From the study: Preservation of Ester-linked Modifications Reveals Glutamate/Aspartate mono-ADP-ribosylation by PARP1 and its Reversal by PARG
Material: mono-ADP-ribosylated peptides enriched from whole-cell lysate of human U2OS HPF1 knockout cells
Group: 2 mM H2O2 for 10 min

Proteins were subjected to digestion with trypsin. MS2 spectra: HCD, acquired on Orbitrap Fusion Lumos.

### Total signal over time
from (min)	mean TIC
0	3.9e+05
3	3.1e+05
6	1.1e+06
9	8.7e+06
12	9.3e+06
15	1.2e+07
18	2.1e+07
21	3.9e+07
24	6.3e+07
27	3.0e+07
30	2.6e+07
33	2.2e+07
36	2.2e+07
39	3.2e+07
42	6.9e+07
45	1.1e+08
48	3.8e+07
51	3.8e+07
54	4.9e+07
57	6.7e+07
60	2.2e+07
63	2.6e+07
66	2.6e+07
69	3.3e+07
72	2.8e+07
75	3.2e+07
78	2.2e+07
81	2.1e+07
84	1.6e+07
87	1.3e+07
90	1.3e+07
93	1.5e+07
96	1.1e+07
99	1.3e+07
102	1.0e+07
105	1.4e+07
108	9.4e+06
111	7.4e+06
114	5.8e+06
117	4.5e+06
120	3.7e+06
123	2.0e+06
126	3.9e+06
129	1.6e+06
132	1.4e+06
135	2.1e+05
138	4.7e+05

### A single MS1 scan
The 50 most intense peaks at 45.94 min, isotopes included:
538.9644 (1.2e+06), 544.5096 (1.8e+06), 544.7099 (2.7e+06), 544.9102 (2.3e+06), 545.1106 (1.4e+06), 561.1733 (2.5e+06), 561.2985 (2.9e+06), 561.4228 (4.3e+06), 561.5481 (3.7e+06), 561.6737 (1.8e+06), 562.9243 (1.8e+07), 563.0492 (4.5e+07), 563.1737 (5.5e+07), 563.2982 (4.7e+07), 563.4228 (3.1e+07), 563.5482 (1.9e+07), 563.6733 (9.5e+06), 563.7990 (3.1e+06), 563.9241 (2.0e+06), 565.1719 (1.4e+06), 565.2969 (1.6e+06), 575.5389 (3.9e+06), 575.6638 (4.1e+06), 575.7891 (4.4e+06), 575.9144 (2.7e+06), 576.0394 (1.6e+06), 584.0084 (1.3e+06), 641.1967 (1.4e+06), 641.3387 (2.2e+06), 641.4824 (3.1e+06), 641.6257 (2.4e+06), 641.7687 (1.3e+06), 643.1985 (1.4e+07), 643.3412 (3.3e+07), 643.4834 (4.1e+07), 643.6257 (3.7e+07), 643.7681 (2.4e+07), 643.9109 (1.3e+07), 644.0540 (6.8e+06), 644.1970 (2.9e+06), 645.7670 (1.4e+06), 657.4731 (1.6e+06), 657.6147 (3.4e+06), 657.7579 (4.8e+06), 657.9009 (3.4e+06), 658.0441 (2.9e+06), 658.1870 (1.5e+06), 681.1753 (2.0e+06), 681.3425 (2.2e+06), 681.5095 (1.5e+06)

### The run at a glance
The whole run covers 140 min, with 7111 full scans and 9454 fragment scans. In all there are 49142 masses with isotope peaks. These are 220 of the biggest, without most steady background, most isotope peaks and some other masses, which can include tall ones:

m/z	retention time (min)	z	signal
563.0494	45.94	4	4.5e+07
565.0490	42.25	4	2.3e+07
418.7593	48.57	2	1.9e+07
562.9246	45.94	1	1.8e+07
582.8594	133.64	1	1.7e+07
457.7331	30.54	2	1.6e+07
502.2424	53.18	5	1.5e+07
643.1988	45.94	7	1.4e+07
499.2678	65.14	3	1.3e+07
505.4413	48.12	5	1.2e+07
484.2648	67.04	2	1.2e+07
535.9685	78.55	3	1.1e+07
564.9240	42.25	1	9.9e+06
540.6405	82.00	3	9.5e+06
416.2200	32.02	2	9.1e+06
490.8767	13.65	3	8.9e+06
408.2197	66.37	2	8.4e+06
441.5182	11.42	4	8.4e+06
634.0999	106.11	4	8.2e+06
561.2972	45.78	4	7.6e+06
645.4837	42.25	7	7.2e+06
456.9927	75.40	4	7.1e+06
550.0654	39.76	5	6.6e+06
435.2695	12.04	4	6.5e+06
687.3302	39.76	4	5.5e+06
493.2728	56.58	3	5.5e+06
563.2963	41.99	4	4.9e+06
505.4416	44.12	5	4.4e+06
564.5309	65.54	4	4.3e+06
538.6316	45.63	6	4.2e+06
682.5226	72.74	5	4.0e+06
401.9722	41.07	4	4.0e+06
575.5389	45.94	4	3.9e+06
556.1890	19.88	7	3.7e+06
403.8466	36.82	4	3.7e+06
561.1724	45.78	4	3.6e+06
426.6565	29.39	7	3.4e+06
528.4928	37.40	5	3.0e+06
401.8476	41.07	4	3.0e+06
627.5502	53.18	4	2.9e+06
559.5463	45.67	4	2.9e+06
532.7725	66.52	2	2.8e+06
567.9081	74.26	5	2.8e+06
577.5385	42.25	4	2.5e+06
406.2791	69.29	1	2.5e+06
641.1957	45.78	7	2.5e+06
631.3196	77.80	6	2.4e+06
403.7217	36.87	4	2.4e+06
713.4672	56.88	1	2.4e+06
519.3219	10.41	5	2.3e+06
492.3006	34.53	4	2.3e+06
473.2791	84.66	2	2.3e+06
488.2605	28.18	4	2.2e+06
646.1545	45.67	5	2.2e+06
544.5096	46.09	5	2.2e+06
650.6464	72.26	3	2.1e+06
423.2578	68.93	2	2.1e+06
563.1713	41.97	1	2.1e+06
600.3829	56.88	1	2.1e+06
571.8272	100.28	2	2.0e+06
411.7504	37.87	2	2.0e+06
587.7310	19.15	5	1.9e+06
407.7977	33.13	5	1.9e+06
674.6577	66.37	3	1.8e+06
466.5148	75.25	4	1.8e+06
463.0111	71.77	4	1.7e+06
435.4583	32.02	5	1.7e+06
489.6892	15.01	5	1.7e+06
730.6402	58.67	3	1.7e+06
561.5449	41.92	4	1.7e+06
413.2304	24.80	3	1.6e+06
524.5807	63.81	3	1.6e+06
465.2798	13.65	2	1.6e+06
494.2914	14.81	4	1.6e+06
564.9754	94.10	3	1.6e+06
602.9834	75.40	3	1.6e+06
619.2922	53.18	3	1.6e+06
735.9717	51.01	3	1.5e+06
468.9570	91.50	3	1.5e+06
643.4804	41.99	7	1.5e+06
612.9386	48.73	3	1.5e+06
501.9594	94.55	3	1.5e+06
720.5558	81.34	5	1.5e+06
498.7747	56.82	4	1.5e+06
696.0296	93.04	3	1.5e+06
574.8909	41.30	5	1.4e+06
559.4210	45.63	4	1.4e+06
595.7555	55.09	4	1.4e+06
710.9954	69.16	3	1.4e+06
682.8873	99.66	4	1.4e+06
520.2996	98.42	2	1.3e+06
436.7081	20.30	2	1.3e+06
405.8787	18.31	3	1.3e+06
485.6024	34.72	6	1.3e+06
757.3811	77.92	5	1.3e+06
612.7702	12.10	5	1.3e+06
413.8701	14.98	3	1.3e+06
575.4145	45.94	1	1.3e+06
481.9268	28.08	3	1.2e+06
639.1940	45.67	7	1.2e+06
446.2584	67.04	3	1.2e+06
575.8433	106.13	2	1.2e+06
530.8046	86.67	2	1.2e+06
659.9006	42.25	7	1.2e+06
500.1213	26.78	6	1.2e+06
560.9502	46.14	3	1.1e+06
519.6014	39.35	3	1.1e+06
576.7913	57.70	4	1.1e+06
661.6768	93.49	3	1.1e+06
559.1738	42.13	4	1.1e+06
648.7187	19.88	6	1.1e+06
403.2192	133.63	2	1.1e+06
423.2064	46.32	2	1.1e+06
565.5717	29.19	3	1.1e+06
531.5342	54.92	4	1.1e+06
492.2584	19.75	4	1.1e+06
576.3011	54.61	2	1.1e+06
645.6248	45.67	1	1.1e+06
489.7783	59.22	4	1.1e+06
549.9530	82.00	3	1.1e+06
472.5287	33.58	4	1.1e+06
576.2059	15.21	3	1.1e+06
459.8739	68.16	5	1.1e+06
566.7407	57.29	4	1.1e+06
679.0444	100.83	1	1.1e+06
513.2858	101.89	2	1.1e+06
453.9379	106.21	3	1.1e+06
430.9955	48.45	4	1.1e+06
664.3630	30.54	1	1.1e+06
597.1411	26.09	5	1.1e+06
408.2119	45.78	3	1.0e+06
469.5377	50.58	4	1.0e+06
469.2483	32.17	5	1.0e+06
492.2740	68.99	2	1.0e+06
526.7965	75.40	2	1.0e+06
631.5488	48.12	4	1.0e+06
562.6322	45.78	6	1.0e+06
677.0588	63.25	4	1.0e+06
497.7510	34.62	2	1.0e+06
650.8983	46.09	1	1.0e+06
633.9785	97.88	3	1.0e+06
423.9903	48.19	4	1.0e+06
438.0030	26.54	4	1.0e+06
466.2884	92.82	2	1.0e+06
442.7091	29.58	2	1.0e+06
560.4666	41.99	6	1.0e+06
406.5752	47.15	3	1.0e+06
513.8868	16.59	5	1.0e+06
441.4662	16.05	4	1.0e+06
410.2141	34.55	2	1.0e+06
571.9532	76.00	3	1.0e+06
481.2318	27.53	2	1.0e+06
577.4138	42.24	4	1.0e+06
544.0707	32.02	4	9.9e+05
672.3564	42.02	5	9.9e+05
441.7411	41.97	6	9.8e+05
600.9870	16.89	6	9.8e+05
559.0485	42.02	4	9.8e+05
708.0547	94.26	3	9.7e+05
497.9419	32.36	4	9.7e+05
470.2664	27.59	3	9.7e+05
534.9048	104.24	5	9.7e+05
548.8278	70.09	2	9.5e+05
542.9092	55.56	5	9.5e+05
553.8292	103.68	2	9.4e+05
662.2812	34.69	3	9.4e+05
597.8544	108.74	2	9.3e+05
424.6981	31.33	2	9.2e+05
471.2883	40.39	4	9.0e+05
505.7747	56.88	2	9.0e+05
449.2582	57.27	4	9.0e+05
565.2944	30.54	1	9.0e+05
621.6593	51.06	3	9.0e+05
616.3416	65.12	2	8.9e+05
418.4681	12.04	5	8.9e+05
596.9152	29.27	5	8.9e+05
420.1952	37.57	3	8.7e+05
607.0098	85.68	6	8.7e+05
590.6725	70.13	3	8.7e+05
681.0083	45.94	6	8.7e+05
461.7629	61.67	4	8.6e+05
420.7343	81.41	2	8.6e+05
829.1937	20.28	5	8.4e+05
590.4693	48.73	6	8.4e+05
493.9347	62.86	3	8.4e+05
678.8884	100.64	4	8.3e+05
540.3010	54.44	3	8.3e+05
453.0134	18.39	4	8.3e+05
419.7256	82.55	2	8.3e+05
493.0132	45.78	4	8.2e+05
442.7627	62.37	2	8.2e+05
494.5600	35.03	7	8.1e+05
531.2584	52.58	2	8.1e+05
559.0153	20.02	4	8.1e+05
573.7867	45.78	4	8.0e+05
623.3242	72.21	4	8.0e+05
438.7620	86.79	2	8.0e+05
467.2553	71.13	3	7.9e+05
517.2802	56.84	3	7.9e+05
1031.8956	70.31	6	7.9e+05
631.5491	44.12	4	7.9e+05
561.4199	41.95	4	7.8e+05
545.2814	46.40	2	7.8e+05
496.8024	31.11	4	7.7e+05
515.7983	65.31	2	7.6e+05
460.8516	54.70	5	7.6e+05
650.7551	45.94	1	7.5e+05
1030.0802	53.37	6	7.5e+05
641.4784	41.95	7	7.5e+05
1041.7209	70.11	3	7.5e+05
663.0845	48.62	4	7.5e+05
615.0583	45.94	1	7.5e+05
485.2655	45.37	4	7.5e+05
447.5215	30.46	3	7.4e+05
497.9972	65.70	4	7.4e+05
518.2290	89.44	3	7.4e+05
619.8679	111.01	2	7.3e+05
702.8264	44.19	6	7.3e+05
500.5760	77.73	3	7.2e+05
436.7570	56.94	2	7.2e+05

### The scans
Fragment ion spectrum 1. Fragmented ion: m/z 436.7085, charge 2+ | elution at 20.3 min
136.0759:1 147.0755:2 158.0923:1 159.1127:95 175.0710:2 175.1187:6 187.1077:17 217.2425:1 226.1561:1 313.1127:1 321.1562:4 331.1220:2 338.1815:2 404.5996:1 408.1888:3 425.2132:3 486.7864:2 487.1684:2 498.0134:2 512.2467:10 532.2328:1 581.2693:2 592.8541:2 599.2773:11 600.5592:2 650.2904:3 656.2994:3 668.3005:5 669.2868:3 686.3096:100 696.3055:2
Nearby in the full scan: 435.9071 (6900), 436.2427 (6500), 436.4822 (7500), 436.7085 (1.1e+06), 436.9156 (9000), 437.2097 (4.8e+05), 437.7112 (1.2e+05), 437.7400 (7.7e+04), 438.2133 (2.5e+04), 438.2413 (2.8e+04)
Peptide: SVSSSSYR
Probability: 99%
Source protein: Vimentin (VIM, P08670)
Peak labels:
175.1187,y1
338.1815,y2
425.2132,y3
512.2467,y4
599.2773,y5
686.3096,y6
187.1077,b2
158.0923,y1-NH3
321.1562,y2-NH3
408.1888,y3-NH3
581.2693,y5-H2O
668.3005,y6-H2O
669.2868,y6-NH3
159.1127,a2
147.0755,internal-SS-CO
175.0710,internal-SS
136.0759,immonium Y

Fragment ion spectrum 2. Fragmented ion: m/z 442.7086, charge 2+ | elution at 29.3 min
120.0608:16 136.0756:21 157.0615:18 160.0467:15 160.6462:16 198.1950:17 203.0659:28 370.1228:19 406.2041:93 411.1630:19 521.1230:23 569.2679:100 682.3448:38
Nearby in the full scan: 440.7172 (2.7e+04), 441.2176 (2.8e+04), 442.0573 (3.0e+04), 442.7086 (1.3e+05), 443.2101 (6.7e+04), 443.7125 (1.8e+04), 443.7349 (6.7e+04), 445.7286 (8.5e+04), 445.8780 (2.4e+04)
Peptide: SDLYSSGR
Probability: 90%
Source protein: RNA-binding motif protein, X chromosome (RBMX, P38159)
Peak labels:
406.2041,y4
569.2679,y5
682.3448,y6
203.0659,b2
136.0756,immonium Y

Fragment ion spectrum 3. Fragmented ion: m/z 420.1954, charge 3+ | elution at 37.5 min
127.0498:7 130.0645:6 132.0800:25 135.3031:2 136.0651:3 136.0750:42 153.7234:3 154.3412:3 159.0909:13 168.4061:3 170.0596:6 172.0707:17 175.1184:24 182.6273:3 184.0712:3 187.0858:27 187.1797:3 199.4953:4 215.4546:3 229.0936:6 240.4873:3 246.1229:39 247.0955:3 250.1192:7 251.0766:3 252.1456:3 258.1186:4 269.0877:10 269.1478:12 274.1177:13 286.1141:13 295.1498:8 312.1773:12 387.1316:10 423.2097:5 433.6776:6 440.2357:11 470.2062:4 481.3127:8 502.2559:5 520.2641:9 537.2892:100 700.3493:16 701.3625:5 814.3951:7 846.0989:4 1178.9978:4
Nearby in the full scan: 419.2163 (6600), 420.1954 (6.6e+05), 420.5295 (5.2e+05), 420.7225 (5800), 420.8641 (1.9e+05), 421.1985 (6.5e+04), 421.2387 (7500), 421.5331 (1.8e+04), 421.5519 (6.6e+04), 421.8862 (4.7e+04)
Peptide: SWGNNYPQHR
Probability: 99%
Source protein: RNA guanine-N7 methyltransferase activating subunit (RAMAC, Q9BTL3) (or a close relative)
Peak labels:
175.1184,y1
312.1773,y2
440.2357,y3
537.2892,y4
269.1478,y4++
700.3493,y5
814.3951,y6
274.1177,b2
295.1498,y2-NH3
423.2097,y3-NH3
520.2641,y4-NH3
246.1229,a2
172.0707,internal-GN
229.0936,internal-NN
286.1141,internal-GNN
136.0750,immonium Y
159.0909,immonium W

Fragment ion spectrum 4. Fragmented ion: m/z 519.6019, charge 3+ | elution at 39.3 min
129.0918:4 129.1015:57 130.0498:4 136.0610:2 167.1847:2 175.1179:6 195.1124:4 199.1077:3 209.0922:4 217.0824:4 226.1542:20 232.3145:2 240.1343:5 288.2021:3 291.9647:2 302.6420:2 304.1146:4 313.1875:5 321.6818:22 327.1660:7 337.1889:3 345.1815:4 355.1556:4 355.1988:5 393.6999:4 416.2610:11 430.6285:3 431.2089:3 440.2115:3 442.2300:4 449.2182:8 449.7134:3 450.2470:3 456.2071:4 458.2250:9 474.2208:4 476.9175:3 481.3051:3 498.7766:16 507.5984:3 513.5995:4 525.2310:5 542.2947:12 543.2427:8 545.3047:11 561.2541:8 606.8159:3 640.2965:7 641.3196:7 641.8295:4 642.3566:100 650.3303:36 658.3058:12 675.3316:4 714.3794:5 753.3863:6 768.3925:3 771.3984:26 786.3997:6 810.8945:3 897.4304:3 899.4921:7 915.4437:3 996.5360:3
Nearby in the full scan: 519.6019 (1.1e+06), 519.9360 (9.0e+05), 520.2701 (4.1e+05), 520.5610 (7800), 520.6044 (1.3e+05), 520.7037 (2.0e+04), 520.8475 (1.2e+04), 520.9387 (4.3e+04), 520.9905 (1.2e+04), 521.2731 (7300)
Peptide: (+42.01)-SKSESPKEPEQLR
Probability: 99%
Source protein: Heterogeneous nuclear ribonucleoprotein A1 (HNRNPA1, P09651) (or a close relative)
Peak labels:
175.1179,y1
288.2021,y2
416.2610,y3
545.3047,y4
642.3566,y5
321.6818,y5++
771.3984,y6
899.4921,y7
450.2470,y7++
996.5360,y8
498.7766,y8++
542.2947,y9++
606.8159,y10++
650.3303,y11++
714.3794,y12++
130.0498,b1
345.1815,b3
474.2208,b4
561.2541,b5
658.3058,b6
786.3997,b7
393.6999,b7++
915.4437,b8
458.2250,b8++
753.3863,y6-H2O
641.3196,y11-H2O++
240.1343,b2-H2O
327.1660,b3-H2O
456.2071,b4-H2O
543.2427,b5-H2O
640.2965,b6-H2O
768.3925,b7-H2O
897.4304,b8-H2O
449.2182,b8-H2O++
449.7134,b8-NH3++
513.5995,precursor-H2O+++
217.0824,internal-SE
226.1542,internal-PK
304.1146,internal-SES
313.1875,internal-SPK
337.1889,internal-PKE-H2O
355.1988,internal-PKE
442.2300,internal-ESPK

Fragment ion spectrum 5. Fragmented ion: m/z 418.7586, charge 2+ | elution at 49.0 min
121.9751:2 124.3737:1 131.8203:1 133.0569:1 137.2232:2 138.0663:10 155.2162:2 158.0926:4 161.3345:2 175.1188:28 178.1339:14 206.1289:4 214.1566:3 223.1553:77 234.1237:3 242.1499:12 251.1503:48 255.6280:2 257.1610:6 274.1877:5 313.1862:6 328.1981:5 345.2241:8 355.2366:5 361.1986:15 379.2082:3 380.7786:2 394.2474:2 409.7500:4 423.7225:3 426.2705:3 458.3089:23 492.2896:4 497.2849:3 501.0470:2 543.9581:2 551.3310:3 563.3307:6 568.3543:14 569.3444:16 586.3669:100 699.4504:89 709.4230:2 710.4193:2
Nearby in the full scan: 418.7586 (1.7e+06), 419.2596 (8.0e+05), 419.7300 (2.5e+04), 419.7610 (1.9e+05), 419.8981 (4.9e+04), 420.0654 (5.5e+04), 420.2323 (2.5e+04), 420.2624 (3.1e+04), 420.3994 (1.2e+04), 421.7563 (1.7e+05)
Peptide: HLQLAVR
Probability: 99%
Source protein: Histone H2A type 2-B (H2AC21, Q8IUE6)
Peak labels:
175.1188,y1
274.1877,y2
345.2241,y3
458.3089,y4
586.3669,y5
699.4504,y6
251.1503,b2
379.2082,b3
492.2896,b4
563.3307,b5
158.0926,y1-NH3
257.1610,y2-NH3
328.1981,y3-NH3
569.3444,y5-NH3
361.1986,b3-H2O
223.1553,a2
409.7500,precursor-H2O++
214.1566,internal-LQ-CO
242.1499,internal-LQ
313.1862,internal-QLA
355.2366,internal-LQL
426.2705,internal-LQLA

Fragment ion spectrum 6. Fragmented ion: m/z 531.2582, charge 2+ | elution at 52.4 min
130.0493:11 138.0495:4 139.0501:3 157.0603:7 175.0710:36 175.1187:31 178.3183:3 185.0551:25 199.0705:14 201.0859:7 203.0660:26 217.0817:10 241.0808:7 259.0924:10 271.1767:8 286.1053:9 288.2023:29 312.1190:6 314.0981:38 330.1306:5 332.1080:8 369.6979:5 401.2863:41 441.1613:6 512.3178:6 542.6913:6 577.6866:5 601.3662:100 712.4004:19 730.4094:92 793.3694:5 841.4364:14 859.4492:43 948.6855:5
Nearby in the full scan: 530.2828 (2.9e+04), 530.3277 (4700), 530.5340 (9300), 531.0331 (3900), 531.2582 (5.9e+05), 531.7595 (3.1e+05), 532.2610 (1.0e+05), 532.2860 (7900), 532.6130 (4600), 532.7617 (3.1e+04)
Peptide: DSEEAEIIR
Probability: 99%
Source protein: Poly [ADP-ribose] polymerase 1 (PARP1, P09874)
Peak labels:
175.1187,y1
288.2023,y2
401.2863,y3
601.3662,y5
730.4094,y6
859.4492,y7
203.0660,b2
332.1080,b3
271.1767,y2-NH3
512.3178,y4-H2O
712.4004,y6-H2O
841.4364,y7-H2O
185.0551,b2-H2O
314.0981,b3-H2O
175.0710,a2
199.0705,internal-SE-H2O
201.0859,internal-EA
217.0817,internal-SE
241.0808,internal-EE-H2O
259.0924,internal-EE
312.1190,internal-EEA-H2O
330.1306,internal-EEA

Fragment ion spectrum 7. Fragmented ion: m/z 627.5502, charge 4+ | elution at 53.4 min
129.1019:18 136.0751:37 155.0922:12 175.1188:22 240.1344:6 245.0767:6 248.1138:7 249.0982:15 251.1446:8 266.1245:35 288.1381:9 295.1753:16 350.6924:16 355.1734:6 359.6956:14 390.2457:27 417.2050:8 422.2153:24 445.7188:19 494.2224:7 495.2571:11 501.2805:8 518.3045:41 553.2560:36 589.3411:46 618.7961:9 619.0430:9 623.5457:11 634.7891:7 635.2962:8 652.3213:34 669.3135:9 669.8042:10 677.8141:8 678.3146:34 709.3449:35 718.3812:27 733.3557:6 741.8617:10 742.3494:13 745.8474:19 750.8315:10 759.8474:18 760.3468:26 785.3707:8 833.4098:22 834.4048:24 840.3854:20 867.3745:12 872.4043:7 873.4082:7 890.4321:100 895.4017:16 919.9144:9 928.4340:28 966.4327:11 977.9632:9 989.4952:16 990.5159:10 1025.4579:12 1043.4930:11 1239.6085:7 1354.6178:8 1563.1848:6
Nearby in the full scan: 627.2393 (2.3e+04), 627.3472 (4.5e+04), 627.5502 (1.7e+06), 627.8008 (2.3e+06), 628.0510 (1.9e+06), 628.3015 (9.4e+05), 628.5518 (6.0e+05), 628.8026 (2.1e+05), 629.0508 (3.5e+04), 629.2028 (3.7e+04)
Peptide: HQGVMVGMGQKDSYVGDEAQSKR
Probability: 99%
Source protein: Actin, cytoplasmic 2 (ACTG1, P63261) (or a close relative)
Peak labels:
175.1188,y1
390.2457,y3
518.3045,y4
589.3411,y5
295.1753,y5++
718.3812,y6
359.6956,y6++
240.1344,y6+++
833.4098,y7
417.2050,y7++
890.4321,y8
445.7188,y8++
989.4952,y9
495.2571,y9++
1239.6085,y11
1354.6178,y12
677.8141,y12++
741.8617,y13++
834.4048,y15++
928.4340,y17++
977.9632,y18++
1043.4930,y19++
266.1245,b2
422.2153,b4
553.2560,b5
652.3213,b6
709.3449,b7
355.1734,b7++
840.3854,b8
1025.4579,b10
634.7891,b12++
678.3146,b13++
759.8474,b14++
895.4017,b17++
501.2805,y4-NH3
251.1446,y4-NH3++
350.6924,y6-H2O++
873.4082,y8-NH3
733.3557,y13-NH3++
919.9144,y17-NH3++
248.1138,b2-H2O
249.0982,b2-NH3
635.2962,b6-NH3
669.3135,b13-H2O++
669.8042,b13-NH3++
750.8315,b14-H2O++
245.0767,internal-DE
288.1381,internal-GVM
494.2224,internal-KDSY
136.0751,immonium Y
760.3468,b14++ M+1

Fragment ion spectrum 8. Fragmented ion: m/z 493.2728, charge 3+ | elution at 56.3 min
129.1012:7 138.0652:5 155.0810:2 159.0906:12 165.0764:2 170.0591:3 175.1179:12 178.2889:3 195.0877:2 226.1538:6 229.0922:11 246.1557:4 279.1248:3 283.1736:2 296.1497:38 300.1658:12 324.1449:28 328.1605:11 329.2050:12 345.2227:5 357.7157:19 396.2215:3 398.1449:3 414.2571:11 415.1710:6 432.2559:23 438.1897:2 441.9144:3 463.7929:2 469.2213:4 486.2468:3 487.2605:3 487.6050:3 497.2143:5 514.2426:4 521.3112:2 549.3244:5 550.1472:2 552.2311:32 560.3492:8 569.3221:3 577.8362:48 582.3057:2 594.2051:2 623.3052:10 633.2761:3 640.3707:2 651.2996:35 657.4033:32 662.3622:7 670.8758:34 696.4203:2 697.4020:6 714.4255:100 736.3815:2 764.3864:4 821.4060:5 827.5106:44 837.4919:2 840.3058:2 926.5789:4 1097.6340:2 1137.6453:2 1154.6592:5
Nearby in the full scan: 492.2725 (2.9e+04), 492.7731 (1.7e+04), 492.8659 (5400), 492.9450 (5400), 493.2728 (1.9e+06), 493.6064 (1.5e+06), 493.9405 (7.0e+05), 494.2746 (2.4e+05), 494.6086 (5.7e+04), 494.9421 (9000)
Peptide: HWGGNVLGPKSVAR
Probability: 99%
Source protein: Large ribosomal subunit protein eL8 (RPL7A, P62424)
Peak labels:
175.1179,y1
246.1557,y2
345.2227,y3
432.2559,y4
560.3492,y5
657.4033,y6
329.2050,y6++
714.4255,y7
357.7157,y7++
827.5106,y8
414.2571,y8++
926.5789,y9
463.7929,y9++
1097.6340,y11
549.3244,y11++
1154.6592,y12
577.8362,y12++
670.8758,y13++
324.1449,b2
438.1897,b4
552.2311,b5
651.2996,b6
764.3864,b7
821.4060,b8
640.3707,y6-NH3
696.4203,y7-H2O
697.4020,y7-NH3
1137.6453,y12-NH3
569.3221,y12-NH3++
662.3622,y13-NH3++
296.1497,a2
623.3052,a6
155.0810,internal-GP
226.1538,internal-PK
229.0922,internal-GGN
283.1736,internal-GPK
328.1605,internal-GGNV
415.1710,internal-WGGN
159.0906,immonium W

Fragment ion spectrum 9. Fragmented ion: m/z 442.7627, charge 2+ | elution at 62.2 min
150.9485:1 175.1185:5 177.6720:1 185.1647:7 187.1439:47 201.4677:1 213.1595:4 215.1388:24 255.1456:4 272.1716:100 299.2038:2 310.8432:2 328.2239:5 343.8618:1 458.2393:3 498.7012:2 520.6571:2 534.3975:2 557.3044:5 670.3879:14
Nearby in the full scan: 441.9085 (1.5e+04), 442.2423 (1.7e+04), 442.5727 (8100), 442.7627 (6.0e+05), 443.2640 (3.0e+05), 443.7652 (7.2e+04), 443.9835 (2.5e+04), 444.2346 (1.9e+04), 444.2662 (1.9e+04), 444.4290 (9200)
Peptide: TLLVADPR
Probability: 99%
Source protein: Small ribosomal subunit protein uS9 (RPS16, P62249)
Peak labels:
175.1185,y1
272.1716,y2
458.2393,y4
557.3044,y5
670.3879,y6
215.1388,b2
328.2239,b3
255.1456,y2-NH3
187.1439,a2
185.1647,internal-LV-CO
213.1595,internal-LV

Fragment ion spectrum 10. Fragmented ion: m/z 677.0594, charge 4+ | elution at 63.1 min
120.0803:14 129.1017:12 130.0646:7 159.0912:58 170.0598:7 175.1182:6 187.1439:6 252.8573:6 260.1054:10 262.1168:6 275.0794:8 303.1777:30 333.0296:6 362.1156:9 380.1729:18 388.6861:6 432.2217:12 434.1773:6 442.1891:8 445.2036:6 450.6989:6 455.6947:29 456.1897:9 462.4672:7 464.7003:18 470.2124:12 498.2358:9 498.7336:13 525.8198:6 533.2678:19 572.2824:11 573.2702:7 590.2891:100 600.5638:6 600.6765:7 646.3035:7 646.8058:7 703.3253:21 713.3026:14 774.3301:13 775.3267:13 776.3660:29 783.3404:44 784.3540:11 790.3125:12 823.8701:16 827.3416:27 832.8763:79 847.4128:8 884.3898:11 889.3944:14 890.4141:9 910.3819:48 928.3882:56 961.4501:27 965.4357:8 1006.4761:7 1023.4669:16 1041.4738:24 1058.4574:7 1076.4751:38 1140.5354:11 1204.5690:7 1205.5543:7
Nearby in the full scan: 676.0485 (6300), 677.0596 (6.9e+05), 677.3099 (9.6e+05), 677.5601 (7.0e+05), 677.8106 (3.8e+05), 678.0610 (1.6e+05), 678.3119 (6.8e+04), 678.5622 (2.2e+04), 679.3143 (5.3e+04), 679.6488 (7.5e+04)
Peptide: FNAHGDANTIVC(+57.02)NSKDGGAWGTEQR
Probability: 99%
Source protein: Galectin-1 (LGALS1, P09382)
Peak labels:
175.1182,y1
303.1777,y2
432.2217,y3
533.2678,y4
590.2891,y5
776.3660,y6
388.6861,y6++
847.4128,y7
961.4501,y9
1076.4751,y10
1204.5690,y11
646.3035,y12++
703.3253,y13++
783.3404,y14++
832.8763,y15++
262.1168,b2
470.2124,b4
713.3026,b7
827.3416,b8
928.3882,b9
464.7003,b9++
1041.4738,b10
1140.5354,b11
965.4357,b19++
1058.4574,b20++
572.2824,y5-H2O
573.2702,y5-NH3
380.1729,y6-NH3++
774.3301,y14-H2O++
823.8701,y15-H2O++
910.3819,b9-H2O
455.6947,b9-H2O++
456.1897,b9-NH3++
1023.4669,b10-H2O
260.1054,internal-VC(+57.02)
275.0794,internal-C(+57.02)N
445.2036,internal-NSKD
120.0803,immonium F
159.0912,immonium W
646.8058,y12++ M+1

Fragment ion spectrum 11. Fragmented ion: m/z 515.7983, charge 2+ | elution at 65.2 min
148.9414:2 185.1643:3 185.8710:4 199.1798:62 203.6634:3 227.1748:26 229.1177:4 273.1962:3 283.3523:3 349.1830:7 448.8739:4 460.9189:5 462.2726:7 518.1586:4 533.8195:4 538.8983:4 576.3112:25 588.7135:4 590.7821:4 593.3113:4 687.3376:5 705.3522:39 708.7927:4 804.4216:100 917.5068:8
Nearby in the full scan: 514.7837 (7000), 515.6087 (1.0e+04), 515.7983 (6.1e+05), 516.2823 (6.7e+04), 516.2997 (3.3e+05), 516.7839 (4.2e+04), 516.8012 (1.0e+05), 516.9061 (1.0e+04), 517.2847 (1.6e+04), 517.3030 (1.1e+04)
Peptide: LIVENLSSR
Probability: 99%
Source protein: Serine/arginine-rich splicing factor 6 (SRSF6, Q13247) (or a close relative)
Peak labels:
349.1830,y3
462.2726,y4
576.3112,y5
705.3522,y6
804.4216,y7
917.5068,y8
227.1748,b2
687.3376,y6-H2O
199.1798,a2
229.1177,internal-VE

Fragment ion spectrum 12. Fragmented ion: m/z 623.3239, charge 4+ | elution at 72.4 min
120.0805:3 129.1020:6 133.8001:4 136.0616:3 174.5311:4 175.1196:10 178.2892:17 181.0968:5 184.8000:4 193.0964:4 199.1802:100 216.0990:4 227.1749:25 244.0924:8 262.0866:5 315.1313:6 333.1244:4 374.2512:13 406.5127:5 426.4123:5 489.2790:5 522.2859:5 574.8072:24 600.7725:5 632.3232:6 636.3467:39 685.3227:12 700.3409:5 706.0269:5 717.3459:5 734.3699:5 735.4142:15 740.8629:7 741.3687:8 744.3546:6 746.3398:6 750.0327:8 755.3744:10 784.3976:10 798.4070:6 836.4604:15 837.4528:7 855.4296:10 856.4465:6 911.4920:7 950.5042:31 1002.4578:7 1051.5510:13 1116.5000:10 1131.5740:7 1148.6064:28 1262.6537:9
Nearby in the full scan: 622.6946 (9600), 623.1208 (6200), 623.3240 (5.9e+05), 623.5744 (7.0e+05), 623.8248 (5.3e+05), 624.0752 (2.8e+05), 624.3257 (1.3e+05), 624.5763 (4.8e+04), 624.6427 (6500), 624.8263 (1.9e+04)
Peptide: LIGDAAKNQVAM(+15.99)NPTNTVFDAKR
Probability: 99%
Source protein: Heat shock cognate 71 kDa protein (HSPA8, P11142)
Peak labels:
175.1196,y1
374.2512,y3
489.2790,y4
636.3467,y5
735.4142,y6
836.4604,y7
950.5042,y8
1051.5510,y9
1148.6064,y10
574.8072,y10++
1262.6537,y11
740.8629,y13++
755.3744,y21+++
227.1749,b2
911.4920,b9
1131.5740,y10-NH3
199.1802,a2
216.0990,internal-TN
244.0924,internal-GDA
262.0866,internal-M(+15.99)N
315.1313,internal-GDAA
333.1244,internal-AM(+15.99)N
120.0805,immonium F
741.3687,y13++ M+1

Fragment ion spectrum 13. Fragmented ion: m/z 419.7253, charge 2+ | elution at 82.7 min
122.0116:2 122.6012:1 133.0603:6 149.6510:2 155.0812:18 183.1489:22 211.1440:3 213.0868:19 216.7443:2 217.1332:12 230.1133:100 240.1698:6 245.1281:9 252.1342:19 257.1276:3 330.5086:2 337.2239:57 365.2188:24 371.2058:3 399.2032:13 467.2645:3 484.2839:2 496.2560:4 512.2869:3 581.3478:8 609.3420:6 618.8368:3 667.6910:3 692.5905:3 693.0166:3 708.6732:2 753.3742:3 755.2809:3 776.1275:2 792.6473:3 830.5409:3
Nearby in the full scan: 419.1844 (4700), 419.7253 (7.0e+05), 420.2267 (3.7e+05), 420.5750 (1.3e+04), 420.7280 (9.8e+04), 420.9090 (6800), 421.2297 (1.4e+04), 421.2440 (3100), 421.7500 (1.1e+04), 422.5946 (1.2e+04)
Peptide: QTLASYR
Probability: 75%
Source protein: Bromodomain adjacent to zinc finger domain protein 1A (BAZ1A, Q9NRL2), if the peptide is right
Peak labels:
496.2560,y4
609.3420,y5
230.1133,b2
213.0868,b2-NH3

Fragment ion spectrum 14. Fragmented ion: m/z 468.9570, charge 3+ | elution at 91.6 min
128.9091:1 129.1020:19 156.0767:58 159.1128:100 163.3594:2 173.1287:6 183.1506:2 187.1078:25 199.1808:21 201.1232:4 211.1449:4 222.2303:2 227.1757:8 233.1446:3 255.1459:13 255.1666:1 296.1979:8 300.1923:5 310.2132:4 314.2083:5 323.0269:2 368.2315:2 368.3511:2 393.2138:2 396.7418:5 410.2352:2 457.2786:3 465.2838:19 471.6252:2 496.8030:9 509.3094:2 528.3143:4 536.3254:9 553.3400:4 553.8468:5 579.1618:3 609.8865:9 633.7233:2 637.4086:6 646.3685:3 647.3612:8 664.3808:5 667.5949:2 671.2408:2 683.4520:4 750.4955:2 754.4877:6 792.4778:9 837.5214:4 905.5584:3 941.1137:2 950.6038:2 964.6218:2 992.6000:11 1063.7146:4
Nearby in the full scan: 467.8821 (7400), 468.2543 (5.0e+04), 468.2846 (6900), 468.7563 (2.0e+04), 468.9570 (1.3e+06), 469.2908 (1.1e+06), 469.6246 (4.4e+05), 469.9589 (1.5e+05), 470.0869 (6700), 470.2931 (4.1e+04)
Peptide: SVLISLKQAPLVH
Probability: 99%
Source protein: Clathrin light chain A (CLTA, P09496)
Peak labels:
156.0767,y1
255.1459,y2
368.2315,y3
465.2838,y4
233.1446,y4++
536.3254,y5
664.3808,y6
792.4778,y7
396.7418,y7++
905.5584,y8
992.6000,y9
496.8030,y9++
553.3400,y10++
609.8865,y11++
187.1078,b2
300.1923,b3
647.3612,y6-NH3
159.1128,a2
173.1287,internal-IS-CO
183.1506,internal-PL-CO
199.1808,internal-LI-CO
201.1232,internal-IS
211.1449,internal-PL
227.1757,internal-LI
296.1979,internal-LIS-H2O
310.2132,internal-PLV
314.2083,internal-LIS
457.2786,internal-SLKQ
553.8468,y10++ M+1

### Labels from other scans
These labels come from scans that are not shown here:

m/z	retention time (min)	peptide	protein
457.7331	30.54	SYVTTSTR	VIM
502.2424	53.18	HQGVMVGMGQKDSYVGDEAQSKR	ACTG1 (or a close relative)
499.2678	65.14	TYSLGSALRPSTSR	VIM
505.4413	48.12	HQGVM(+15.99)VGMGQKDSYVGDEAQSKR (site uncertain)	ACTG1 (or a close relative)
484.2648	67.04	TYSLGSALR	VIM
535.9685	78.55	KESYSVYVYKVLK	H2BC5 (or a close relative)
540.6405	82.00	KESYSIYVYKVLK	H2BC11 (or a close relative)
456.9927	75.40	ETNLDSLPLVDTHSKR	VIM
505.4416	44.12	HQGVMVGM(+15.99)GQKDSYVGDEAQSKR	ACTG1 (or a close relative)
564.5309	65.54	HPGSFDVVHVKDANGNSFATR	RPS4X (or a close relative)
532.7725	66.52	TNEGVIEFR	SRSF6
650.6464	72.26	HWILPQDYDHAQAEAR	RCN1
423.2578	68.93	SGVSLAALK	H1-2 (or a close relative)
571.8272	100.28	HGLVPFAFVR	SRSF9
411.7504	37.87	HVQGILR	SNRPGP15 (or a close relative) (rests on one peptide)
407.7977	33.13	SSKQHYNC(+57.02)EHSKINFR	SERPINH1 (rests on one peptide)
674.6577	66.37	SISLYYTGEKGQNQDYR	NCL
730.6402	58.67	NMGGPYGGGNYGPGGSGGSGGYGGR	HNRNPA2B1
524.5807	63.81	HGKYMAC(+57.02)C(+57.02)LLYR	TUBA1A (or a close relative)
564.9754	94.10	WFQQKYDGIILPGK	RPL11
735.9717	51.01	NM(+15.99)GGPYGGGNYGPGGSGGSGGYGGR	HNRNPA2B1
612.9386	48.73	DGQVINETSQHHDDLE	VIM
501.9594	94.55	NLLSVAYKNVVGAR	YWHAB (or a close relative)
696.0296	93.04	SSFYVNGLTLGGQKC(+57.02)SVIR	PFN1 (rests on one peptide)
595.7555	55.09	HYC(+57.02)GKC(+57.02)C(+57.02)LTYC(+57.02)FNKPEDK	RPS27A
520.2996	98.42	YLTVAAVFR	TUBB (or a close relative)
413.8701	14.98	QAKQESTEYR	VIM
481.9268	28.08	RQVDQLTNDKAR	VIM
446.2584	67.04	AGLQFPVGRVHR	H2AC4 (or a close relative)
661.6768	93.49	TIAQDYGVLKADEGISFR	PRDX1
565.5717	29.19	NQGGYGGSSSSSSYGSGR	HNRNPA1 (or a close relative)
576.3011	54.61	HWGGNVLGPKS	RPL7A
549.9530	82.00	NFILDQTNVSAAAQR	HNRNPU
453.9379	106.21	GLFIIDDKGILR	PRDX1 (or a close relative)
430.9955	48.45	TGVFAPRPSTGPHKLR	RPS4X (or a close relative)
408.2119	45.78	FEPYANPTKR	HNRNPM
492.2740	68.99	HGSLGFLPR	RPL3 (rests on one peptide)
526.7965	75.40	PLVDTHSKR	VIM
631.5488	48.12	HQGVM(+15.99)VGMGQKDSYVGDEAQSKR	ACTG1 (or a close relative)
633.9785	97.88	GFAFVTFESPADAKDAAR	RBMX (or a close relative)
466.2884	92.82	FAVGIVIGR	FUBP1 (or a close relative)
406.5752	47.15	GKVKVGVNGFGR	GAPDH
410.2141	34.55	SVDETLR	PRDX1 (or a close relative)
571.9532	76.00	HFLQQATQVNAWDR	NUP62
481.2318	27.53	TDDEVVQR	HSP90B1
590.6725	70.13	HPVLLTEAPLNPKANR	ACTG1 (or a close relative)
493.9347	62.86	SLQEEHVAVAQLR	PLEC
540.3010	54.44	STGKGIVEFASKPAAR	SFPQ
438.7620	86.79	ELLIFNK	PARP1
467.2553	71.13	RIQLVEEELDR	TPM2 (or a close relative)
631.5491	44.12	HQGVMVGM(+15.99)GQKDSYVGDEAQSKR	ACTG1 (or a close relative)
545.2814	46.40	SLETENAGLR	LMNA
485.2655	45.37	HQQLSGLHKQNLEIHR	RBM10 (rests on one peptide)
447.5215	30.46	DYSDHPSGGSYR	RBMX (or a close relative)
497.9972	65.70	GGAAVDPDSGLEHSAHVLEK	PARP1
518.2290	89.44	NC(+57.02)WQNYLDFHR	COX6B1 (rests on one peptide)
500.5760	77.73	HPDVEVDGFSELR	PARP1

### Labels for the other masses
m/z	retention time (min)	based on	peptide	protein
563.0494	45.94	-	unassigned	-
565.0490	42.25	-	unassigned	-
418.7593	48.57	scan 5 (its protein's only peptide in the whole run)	HLQLAVR	H2AC21 (rests on one peptide)
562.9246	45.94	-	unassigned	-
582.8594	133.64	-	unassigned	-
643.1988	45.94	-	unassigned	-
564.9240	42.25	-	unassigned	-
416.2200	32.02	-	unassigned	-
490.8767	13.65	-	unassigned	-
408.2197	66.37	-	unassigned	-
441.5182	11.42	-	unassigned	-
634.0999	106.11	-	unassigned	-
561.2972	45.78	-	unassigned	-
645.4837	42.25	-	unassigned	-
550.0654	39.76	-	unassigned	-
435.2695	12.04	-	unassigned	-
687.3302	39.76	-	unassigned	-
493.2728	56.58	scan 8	HWGGNVLGPKSVAR	RPL7A
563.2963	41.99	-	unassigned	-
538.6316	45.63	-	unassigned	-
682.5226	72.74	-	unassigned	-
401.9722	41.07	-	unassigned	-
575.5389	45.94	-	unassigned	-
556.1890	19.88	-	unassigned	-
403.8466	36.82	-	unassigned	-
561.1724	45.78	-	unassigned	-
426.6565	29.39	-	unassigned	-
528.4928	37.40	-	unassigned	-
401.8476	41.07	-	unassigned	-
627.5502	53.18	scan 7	HQGVMVGMGQKDSYVGDEAQSKR	ACTG1 (or a close relative)
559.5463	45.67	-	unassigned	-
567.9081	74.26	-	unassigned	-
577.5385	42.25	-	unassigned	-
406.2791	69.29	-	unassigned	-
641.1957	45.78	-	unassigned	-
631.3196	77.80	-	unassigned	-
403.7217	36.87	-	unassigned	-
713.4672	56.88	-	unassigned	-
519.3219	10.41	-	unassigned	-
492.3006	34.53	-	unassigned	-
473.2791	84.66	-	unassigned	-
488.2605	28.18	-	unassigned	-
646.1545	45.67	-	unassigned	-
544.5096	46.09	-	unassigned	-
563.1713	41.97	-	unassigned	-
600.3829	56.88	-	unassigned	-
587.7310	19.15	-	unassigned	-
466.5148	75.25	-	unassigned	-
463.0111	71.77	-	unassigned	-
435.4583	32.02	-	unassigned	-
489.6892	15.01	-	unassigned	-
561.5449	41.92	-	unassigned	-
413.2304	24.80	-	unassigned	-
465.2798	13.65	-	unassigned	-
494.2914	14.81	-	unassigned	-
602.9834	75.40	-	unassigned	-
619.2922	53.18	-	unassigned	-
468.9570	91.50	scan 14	SVLISLKQAPLVH	CLTA
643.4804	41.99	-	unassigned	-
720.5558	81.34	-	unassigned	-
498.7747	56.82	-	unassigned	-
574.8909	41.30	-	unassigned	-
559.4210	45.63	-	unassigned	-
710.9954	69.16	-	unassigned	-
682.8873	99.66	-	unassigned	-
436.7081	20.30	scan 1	SVSSSSYR	VIM
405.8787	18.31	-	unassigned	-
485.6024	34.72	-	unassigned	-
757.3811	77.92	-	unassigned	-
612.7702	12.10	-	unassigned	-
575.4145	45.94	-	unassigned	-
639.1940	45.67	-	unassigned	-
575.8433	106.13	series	probably a PEG-type polymer or detergent, in a series with steps of C2H4O	-
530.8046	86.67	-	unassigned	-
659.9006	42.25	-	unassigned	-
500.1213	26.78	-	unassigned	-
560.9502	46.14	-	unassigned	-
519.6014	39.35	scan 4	(+42.01)-SKSESPKEPEQLR	HNRNPA1 (or a close relative)
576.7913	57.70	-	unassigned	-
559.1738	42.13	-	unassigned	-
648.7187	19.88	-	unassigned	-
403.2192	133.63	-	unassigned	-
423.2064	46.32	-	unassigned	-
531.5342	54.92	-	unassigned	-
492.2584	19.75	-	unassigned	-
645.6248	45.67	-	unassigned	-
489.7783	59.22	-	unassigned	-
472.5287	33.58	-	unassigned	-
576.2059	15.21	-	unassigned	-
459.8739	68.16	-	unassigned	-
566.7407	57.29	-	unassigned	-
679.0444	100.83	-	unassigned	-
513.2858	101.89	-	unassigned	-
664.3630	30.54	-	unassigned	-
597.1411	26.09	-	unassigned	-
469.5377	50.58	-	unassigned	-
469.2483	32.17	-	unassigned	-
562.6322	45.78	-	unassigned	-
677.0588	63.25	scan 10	FNAHGDANTIVC(+57.02)NSKDGGAWGTEQR	LGALS1
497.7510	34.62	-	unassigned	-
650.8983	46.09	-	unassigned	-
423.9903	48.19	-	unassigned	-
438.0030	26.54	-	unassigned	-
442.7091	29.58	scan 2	SDLYSSGR	RBMX
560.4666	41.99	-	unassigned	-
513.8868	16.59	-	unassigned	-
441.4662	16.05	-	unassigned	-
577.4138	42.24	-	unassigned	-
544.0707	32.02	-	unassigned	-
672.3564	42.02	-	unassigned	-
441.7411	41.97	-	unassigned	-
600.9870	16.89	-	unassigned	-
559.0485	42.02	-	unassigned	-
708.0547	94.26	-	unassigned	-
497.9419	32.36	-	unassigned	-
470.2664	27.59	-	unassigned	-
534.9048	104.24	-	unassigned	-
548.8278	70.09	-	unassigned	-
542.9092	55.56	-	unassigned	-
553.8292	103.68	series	probably a PEG-type polymer or detergent, in a series with steps of C2H4O	-
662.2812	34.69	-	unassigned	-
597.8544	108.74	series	probably a PEG-type polymer or detergent, in a series with steps of C2H4O	-
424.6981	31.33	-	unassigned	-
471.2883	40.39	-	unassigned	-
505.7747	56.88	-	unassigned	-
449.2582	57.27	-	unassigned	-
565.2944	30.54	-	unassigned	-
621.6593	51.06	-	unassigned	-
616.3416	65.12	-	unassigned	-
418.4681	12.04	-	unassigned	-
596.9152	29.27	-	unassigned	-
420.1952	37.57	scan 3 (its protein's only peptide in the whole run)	SWGNNYPQHR	RAMAC (or a close relative) (rests on one peptide)
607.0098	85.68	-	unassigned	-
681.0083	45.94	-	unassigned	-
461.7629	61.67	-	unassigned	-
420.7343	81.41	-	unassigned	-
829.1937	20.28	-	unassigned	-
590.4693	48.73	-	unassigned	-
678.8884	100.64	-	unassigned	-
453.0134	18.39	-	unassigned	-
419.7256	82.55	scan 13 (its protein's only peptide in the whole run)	QTLASYR (uncertain)	BAZ1A, if the peptide is right (rests on one peptide)
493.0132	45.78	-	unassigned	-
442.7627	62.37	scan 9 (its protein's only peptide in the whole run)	TLLVADPR	RPS16 (rests on one peptide)
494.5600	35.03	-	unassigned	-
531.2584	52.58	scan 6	DSEEAEIIR	PARP1
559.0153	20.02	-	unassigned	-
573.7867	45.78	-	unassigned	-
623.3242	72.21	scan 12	LIGDAAKNQVAM(+15.99)NPTNTVFDAKR	HSPA8
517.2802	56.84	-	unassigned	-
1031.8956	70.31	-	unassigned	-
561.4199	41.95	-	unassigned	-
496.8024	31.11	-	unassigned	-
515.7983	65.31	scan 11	LIVENLSSR	SRSF6 (or a close relative)
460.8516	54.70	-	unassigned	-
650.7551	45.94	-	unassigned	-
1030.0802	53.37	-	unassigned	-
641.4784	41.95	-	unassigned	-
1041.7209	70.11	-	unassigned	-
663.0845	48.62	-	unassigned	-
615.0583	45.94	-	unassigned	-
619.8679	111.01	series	probably a PEG-type polymer or detergent, in a series with steps of C2H4O	-
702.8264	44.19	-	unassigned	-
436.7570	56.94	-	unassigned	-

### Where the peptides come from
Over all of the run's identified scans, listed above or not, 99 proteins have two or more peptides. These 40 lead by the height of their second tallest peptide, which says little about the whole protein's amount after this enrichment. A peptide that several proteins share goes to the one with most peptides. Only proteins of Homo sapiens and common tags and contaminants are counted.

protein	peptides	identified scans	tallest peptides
Histone H2A type 1-B/E (H2AC4, P04908) (or a close relative)	3	25	2.5e+08 2.0e+07 1.2e+06
Vimentin (VIM, P08670)	14	36	1.6e+07 1.3e+07 1.2e+07
Actin, cytoplasmic 2 (ACTG1, P63261) (or a close relative)	3	48	1.5e+07 1.4e+06 8.7e+05
Peroxiredoxin-1 (PRDX1, Q06830)	4	12	1.1e+06 1.1e+06 1.0e+06
Large ribosomal subunit protein eL8 (RPL7A, P62424)	3	8	5.5e+06 1.1e+06 3.6e+05
Heterogeneous nuclear ribonucleoprotein A1 (HNRNPA1, P09651) (or a close relative)	2	6	1.1e+06 1.1e+06
Small ribosomal subunit protein eS4, X isoform (RPS4X, P62701) (or a close relative)	2	4	4.3e+06 1.1e+06
RNA-binding motif protein, X chromosome (RBMX, P38159)	7	16	1.0e+06 1.0e+06 7.4e+05
Poly [ADP-ribose] polymerase 1 (PARP1, P09874)	9	19	8.1e+05 8.0e+05 7.4e+05
Serine/arginine-rich splicing factor 6 (SRSF6, Q13247)	3	9	2.8e+06 7.6e+05 4.0e+05
Plectin (PLEC, Q15149)	29	42	8.4e+05 6.8e+05 6.7e+05
Heat shock cognate 71 kDa protein (HSPA8, P11142)	6	11	8.0e+05 6.8e+05 5.0e+05
Heterogeneous nuclear ribonucleoproteins C1/C2 (HNRNPC, P07910)	2	4	7.0e+05 6.8e+05
Prelamin-A/C (LMNA, P02545)	7	12	7.8e+05 6.1e+05 3.3e+05
Heterogeneous nuclear ribonucleoproteins A2/B1 (HNRNPA2B1, P22626)	3	7	1.7e+06 5.6e+05 2.9e+05
Heterogeneous nuclear ribonucleoprotein U (HNRNPU, Q00839)	3	6	1.1e+06 5.4e+05 4.3e+05
Nucleolin (NCL, P19338)	2	7	1.8e+06 5.2e+05
Tropomyosin beta chain (TPM2, P07951) (or a close relative)	4	8	7.9e+05 5.0e+05 4.6e+05
Small nuclear ribonucleoprotein-associated proteins B and B' (SNRPB, P14678) (or a close relative)	2	4	6.1e+05 4.9e+05
Glyceraldehyde-3-phosphate dehydrogenase (GAPDH, P04406)	4	7	1.0e+06 4.7e+05 2.2e+05
Non-POU domain-containing octamer-binding protein (NONO, Q15233)	6	11	5.7e+05 4.4e+05 2.7e+05
THO complex subunit 4 (ALYREF, Q86V81)	3	5	2.0e+06 4.3e+05 1.1e+05
Serine/arginine-rich splicing factor 9 (SRSF9, Q13242)	2	6	2.0e+06 4.1e+05
Filamin-A (FLNA, P21333)	7	12	4.2e+05 4.0e+05 3.8e+05
Pyruvate kinase PKM (PKM, P14618)	4	12	4.2e+05 4.0e+05 3.7e+05
Small ribosomal subunit protein eS21 (RPS21, P63220)	4	6	5.3e+05 3.6e+05 2.3e+05
Large ribosomal subunit protein eL13 (RPL13, P26373)	3	4	6.6e+05 3.5e+05 2.5e+05
Small ribosomal subunit protein eS1 (RPS3A, P61247)	3	3	6.9e+05 3.5e+05 2.8e+05
Heterogeneous nuclear ribonucleoprotein M (HNRNPM, P52272)	6	9	1.0e+06 3.4e+05 2.2e+05
Histone H2B type 1-D (H2BC5, P58876) (or a close relative)	3	8	1.1e+07 3.4e+05 2.7e+05
Splicing factor, proline- and glutamine-rich (SFPQ, P23246)	4	7	8.3e+05 3.3e+05 2.7e+05
Nuclear mitotic apparatus protein 1 (NUMA1, Q14980)	3	4	4.2e+05 3.3e+05 1.7e+05
Protein disulfide-isomerase A3 (PDIA3, P30101)	3	3	4.7e+05 3.3e+05 2.1e+05
Nucleolar RNA helicase 2 (DDX21, Q9NR30)	2	3	3.4e+05 3.3e+05
Endoplasmin (HSP90B1, P14625)	2	4	1.0e+06 3.2e+05
Large ribosomal subunit protein eL33 (RPL35A, P18077)	2	5	7.3e+05 3.0e+05
Histone H1.2 (H1-2, P16403) (or a close relative)	2	5	2.1e+06 2.9e+05
Heterogeneous nuclear ribonucleoprotein K (HNRNPK, P61978)	4	10	5.4e+05 2.8e+05 2.5e+05
Tubulin alpha-1A chain (TUBA1A, Q71U36) (or a close relative)	2	4	1.6e+06 2.7e+05
Nuclear pore glycoprotein p62 (NUP62, P37198)	2	4	1.0e+06 2.6e+05